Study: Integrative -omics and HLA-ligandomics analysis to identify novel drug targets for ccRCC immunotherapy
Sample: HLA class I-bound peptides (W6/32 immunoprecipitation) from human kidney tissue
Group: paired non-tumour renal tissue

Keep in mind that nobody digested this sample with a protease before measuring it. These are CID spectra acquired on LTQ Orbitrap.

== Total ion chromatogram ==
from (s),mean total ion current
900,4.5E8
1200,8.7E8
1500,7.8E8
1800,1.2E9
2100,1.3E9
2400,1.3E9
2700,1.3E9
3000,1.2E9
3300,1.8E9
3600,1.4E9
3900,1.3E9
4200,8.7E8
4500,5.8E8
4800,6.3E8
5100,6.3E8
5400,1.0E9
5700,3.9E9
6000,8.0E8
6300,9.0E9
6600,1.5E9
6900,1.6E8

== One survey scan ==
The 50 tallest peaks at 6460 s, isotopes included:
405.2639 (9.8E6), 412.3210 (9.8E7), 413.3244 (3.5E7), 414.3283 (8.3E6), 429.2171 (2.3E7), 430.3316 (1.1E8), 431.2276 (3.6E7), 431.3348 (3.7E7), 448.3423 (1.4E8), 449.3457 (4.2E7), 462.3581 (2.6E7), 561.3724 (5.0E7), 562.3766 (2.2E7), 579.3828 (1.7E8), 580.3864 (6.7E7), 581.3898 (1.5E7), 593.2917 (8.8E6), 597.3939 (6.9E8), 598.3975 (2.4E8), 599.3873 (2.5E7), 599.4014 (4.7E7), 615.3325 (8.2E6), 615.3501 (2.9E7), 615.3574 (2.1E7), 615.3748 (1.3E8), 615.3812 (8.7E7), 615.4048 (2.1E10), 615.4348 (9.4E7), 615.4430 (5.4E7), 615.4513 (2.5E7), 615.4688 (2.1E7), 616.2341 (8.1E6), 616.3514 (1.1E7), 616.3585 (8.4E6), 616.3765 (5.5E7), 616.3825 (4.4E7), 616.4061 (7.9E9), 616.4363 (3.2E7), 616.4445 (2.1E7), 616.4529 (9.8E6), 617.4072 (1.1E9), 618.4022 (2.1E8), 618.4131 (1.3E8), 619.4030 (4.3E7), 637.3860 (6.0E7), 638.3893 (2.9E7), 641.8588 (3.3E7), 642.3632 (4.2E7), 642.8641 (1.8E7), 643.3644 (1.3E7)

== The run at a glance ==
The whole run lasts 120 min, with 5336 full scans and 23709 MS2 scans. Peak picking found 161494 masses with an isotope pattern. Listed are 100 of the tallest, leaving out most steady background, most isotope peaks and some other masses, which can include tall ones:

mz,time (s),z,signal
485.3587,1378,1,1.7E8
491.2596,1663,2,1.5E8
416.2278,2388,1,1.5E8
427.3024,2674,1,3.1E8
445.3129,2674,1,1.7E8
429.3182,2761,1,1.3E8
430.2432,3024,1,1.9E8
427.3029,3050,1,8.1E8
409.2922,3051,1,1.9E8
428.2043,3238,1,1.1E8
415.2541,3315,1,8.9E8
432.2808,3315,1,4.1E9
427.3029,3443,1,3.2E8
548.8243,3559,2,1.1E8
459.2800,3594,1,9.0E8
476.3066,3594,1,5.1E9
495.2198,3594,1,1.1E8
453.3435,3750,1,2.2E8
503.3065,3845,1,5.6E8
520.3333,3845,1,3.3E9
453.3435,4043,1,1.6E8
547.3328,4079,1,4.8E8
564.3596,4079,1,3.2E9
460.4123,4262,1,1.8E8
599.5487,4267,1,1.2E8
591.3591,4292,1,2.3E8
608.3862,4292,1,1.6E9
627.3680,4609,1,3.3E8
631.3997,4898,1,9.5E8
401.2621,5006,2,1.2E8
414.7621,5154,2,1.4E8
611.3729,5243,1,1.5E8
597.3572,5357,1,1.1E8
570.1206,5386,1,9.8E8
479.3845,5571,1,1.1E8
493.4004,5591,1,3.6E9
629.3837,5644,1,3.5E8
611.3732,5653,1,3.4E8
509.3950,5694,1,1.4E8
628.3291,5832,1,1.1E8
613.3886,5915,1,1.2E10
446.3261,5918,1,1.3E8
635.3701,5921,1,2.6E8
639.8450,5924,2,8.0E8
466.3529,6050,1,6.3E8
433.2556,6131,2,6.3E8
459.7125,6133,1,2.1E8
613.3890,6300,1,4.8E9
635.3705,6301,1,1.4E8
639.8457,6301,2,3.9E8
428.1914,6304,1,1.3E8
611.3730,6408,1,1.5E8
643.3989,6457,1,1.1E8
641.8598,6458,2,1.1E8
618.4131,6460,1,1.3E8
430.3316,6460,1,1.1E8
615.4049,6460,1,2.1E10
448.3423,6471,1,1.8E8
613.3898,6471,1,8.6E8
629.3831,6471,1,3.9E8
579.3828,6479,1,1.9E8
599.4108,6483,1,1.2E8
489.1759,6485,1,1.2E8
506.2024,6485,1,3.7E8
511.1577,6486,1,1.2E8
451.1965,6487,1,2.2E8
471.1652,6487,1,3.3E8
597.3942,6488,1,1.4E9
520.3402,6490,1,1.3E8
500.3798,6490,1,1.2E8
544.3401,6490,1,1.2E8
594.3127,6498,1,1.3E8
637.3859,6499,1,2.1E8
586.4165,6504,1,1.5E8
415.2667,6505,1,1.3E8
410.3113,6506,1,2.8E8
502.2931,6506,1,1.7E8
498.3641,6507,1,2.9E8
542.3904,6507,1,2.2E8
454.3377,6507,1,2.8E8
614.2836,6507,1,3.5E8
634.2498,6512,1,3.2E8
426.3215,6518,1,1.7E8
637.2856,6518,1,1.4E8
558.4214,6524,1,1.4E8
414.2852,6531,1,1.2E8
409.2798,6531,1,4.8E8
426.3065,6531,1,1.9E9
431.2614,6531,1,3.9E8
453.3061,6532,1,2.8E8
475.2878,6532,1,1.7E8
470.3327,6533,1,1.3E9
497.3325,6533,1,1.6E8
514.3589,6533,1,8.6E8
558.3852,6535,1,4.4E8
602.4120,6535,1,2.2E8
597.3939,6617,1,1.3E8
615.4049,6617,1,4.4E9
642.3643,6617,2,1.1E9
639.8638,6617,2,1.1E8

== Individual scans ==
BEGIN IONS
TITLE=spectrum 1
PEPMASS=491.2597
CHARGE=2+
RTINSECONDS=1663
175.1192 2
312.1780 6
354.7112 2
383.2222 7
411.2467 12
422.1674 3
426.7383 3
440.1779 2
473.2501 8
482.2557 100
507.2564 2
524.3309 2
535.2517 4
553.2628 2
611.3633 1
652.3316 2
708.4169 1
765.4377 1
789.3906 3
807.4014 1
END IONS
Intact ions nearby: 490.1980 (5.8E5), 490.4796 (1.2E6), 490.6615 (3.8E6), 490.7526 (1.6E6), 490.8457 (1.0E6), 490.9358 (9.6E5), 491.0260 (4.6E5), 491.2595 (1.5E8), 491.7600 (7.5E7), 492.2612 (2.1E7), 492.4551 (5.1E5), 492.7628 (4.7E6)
Fragment matches: 175.12 [y1+], 312.18 [y2+], 411.25 [y3+], 524.33 [y4+], 611.36 [y5+], 708.42 [y6+], 354.71 [y6++], 765.44 [y7+], 383.22 [y7++], 426.74 [y8++], 807.40 [b8+], 440.18 [b5-H2O+], 553.26 [b6-H2O+], 652.33 [b7-H2O+], 789.39 [b8-H2O+], 482.26 [prec-H2O++]
Putative IDs:
1. ESGPSIVHR (99%)

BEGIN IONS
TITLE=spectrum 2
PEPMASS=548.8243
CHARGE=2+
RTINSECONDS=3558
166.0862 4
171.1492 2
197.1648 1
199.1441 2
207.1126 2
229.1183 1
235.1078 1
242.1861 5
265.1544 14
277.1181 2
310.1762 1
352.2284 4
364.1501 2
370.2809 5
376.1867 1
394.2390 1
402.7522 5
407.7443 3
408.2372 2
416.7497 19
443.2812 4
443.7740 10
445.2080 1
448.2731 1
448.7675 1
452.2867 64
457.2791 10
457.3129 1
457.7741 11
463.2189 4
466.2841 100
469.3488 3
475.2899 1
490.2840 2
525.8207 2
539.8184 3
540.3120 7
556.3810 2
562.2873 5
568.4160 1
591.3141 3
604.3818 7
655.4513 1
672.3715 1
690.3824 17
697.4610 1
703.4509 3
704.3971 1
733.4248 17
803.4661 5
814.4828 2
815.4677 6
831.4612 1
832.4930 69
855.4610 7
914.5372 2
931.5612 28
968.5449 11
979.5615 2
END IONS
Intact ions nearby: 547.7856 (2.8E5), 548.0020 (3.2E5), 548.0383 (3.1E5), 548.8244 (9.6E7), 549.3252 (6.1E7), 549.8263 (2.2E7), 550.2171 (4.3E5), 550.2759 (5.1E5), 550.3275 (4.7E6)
Fragment matches: 166.09 [y1+], 265.15 [y2+], 855.46 [y7+], 968.54 [y8+], 242.19 [b2+], 370.28 [b3+], 457.31 [b4+], 604.38 [b5+], 733.42 [b6+], 832.49 [b7+], 416.75 [b7++], 931.56 [b8+], 466.28 [b8++], 814.48 [b7-H2O+], 815.47 [b7-NH3+], 407.74 [b7-H2O++], 408.24 [b7-NH3++], 914.54 [b8-NH3+], 457.28 [b8-H2O++], 457.77 [b8-NH3++], 539.82 [prec-H2O++], 540.31 [prec-NH3++], 171.15 [int(VV-CO)], 199.14 [int(VV)], 207.11 [int(SF-CO)], 229.12 [int(EV)], 235.11 [int(SF)], 277.12 [int(FE)], 364.15 [int(SFE)], 376.19 [int(FEV)], 463.22 [int(SFEV)]
Putative IDs:
1. KIKSFEVVF (99%)

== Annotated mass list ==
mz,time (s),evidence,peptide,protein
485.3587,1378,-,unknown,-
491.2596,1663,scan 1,ESGPSIVHR,ACTG1 (or a close relative)
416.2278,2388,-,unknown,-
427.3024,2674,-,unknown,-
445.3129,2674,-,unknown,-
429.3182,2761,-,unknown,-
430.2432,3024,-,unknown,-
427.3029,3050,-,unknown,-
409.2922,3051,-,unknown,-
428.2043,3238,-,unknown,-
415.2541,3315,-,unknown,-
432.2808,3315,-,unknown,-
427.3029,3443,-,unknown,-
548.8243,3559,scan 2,KIKSFEVVF,TXNIP
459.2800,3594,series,"likely an ethoxylated polymer, in a series with steps of C2H4O",-
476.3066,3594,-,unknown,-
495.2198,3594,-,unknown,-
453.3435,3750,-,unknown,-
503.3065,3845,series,"likely an ethoxylated polymer, in a series with steps of C2H4O",-
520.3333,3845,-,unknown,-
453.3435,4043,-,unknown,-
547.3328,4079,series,"likely an ethoxylated polymer, in a series with steps of C2H4O",-
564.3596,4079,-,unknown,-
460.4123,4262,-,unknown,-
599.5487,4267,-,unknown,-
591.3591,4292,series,"likely an ethoxylated polymer, in a series with steps of C2H4O",-
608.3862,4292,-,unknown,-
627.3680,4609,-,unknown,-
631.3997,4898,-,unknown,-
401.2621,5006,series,"likely an ethoxylated polymer, in a series with steps of C2H4O",-
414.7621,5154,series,"likely an ethoxylated polymer, in a series with steps of C2H4O",-
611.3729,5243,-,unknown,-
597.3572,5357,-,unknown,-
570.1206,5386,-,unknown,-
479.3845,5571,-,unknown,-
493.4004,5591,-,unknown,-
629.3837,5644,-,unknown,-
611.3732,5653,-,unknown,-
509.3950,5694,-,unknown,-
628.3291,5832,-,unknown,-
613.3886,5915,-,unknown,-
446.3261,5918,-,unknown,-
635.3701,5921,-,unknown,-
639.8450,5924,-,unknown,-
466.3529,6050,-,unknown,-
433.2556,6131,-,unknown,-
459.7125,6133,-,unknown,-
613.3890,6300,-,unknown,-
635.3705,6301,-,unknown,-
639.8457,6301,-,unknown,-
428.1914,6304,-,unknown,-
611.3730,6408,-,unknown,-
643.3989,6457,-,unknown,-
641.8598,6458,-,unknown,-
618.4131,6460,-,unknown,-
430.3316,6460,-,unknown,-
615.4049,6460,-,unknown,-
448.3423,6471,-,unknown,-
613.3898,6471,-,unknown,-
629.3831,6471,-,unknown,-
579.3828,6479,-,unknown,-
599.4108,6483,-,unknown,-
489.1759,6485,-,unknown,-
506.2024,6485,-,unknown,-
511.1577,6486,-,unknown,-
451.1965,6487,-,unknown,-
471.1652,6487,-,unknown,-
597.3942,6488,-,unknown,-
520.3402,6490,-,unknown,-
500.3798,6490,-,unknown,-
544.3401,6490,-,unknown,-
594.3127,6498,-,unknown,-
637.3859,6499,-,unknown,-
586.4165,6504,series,"likely an ethoxylated polymer, in a series with steps of C2H4O",-
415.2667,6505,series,"likely an ethoxylated polymer, in a series with steps of C2H4O",-
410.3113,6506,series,"likely an ethoxylated polymer, in a series with steps of C2H4O",-
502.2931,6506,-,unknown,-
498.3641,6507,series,"likely an ethoxylated polymer, in a series with steps of C2H4O",-
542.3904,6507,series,"likely an ethoxylated polymer, in a series with steps of C2H4O",-
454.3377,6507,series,"likely an ethoxylated polymer, in a series with steps of C2H4O",-
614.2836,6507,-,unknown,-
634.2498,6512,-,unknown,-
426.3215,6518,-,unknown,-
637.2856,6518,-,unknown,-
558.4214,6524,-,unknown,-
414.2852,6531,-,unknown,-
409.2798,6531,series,"likely an ethoxylated polymer, in a series with steps of C2H4O",-
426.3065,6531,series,"likely an ethoxylated polymer, in a series with steps of C2H4O",-
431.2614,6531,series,"likely an ethoxylated polymer, in a series with steps of C2H4O",-
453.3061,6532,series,"likely an ethoxylated polymer, in a series with steps of C2H4O",-
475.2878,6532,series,"likely an ethoxylated polymer, in a series with steps of C2H4O",-
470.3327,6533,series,"likely an ethoxylated polymer, in a series with steps of C2H4O",-
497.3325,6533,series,"likely an ethoxylated polymer, in a series with steps of C2H4O",-
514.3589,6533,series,"likely an ethoxylated polymer, in a series with steps of C2H4O",-
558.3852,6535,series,"likely an ethoxylated polymer, in a series with steps of C2H4O",-
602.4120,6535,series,"likely an ethoxylated polymer, in a series with steps of C2H4O",-
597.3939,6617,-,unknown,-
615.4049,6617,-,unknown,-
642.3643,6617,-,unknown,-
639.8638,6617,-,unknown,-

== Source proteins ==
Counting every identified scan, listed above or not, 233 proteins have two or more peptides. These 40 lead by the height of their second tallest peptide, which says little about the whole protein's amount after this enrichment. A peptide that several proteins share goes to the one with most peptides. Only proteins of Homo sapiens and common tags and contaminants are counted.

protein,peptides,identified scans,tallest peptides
"Actin, cytoplasmic 2 (ACTG1, P63261) (or a close relative)",10,26,1.5E8 2.4E7 1.5E7
"HLA class I histocompatibility antigen, B alpha chain (HLA-B, P01889)",5,15,8.6E7 1.8E7 7.7E6
"Large ribosomal subunit protein eL27 (RPL27, P61353)",2,6,2.6E7 1.8E7
"Ubiquitin-ribosomal protein eL40 fusion protein (UBA52, P62987) (or a close relative)",4,11,7.3E7 1.4E7 4.9E6
"Chloride intracellular channel protein 4 (CLIC4, Q9Y696)",3,9,1.4E7 1.3E7 4.2E6
"Thioredoxin-interacting protein (TXNIP, Q9H3M7)",8,16,1.1E8 1.1E7 7.4E6
"Mortality factor 4-like protein 1 (MORF4L1, Q9UBU8)",4,16,4.4E7 1.0E7 7.3E6
"Inositol oxygenase (MIOX, Q9UGB7)",4,9,1.1E7 9.5E6 2.0E6
"Nucleolin (NCL, P19338)",4,6,1.1E7 8.9E6 2.2E6
"EH domain-containing protein 3 (EHD3, Q9NZN3)",6,12,1.3E7 8.8E6 1.5E6
"Catenin beta-1 (CTNNB1, P35222)",8,16,9.7E6 8.6E6 7.5E6
"Myosin light polypeptide 6 (MYL6, P60660)",4,5,1.2E7 8.1E6 2.2E6
"SEC14-like protein 1 (SEC14L1, Q92503)",5,17,1.7E7 7.6E6 3.8E6
"Gamma-interferon-inducible lysosomal thiol reductase (IFI30, P13284)",3,9,2.1E7 7.6E6 4.8E6
"Ubiquitin-like protein ISG15 (ISG15, P05161)",2,7,2.0E7 7.5E6
"Fructose-bisphosphate aldolase A (ALDOA, P04075)",4,6,1.0E7 6.9E6 5.5E6
"Clathrin heavy chain 1 (CLTC, Q00610)",7,11,7.4E6 6.7E6 4.7E6
"X-ray repair cross-complementing protein 5 (XRCC5, P13010)",3,5,6.8E6 6.7E6 5.7E6
"Nesprin-2 (SYNE2, Q8WXH0)",7,13,1.1E7 6.4E6 3.7E6
"Heterogeneous nuclear ribonucleoproteins A2/B1 (HNRNPA2B1, P22626)",4,13,7.3E7 6.1E6 5.5E6
"Talin-1 (TLN1, Q9Y490)",7,11,1.3E7 6.1E6 2.6E6
"Fructose-bisphosphate aldolase B (ALDOB, P05062)",5,10,6.9E6 6.0E6 4.4E6
"Importin subunit alpha-5 (KPNA1, P52294)",4,8,1.1E7 5.9E6 6.5E5
"Vimentin (VIM, P08670)",7,11,7.4E6 5.4E6 3.6E6
"Signal transducer and activator of transcription 3 (STAT3, P40763)",6,10,7.0E6 5.1E6 2.4E6
"Endothelial PAS domain-containing protein 1 (EPAS1, Q99814)",6,11,5.9E6 5.0E6 3.3E6
"Glutathione peroxidase 3 (GPX3, P22352)",3,10,1.2E7 5.0E6 1.6E6
"Heterogeneous nuclear ribonucleoproteins C1/C2 (HNRNPC, P07910)",3,5,8.2E6 5.0E6 2.5E6
"WD repeat-containing protein 1 (WDR1, O75083)",3,5,6.0E6 4.9E6 2.5E6
"Plectin (PLEC, Q15149)",6,6,5.3E6 4.7E6 1.6E6
"Anoctamin-6 (ANO6, Q4KMQ2)",2,5,6.3E6 4.7E6
"Neuroblast differentiation-associated protein AHNAK (AHNAK, Q09666)",6,8,7.2E6 4.3E6 2.3E6
"Perilipin-2 (PLIN2, Q99541)",2,5,4.8E6 4.3E6
"mRNA decay activator protein ZFP36L1 (ZFP36L1, Q07352)",4,6,2.3E7 4.2E6 4.0E6
"Heat shock cognate 71 kDa protein (HSPA8, P11142)",5,8,5.5E6 4.1E6 3.4E6
"Cyclin-I (CCNI, Q14094)",2,6,5.3E6 4.1E6
"Cytochrome c oxidase subunit 7C, mitochondrial (COX7C, P15954)",3,7,8.3E6 3.8E6 2.2E6
"Catenin alpha-1 (CTNNA1, P35221)",4,7,5.2E6 3.7E6 1.2E6
"Elongation factor 2 (EEF2, P13639)",3,7,4.2E6 3.7E6 4.3E5
"Spectrin alpha chain, non-erythrocytic 1 (SPTAN1, Q13813)",5,7,4.2E6 3.4E6 2.1E6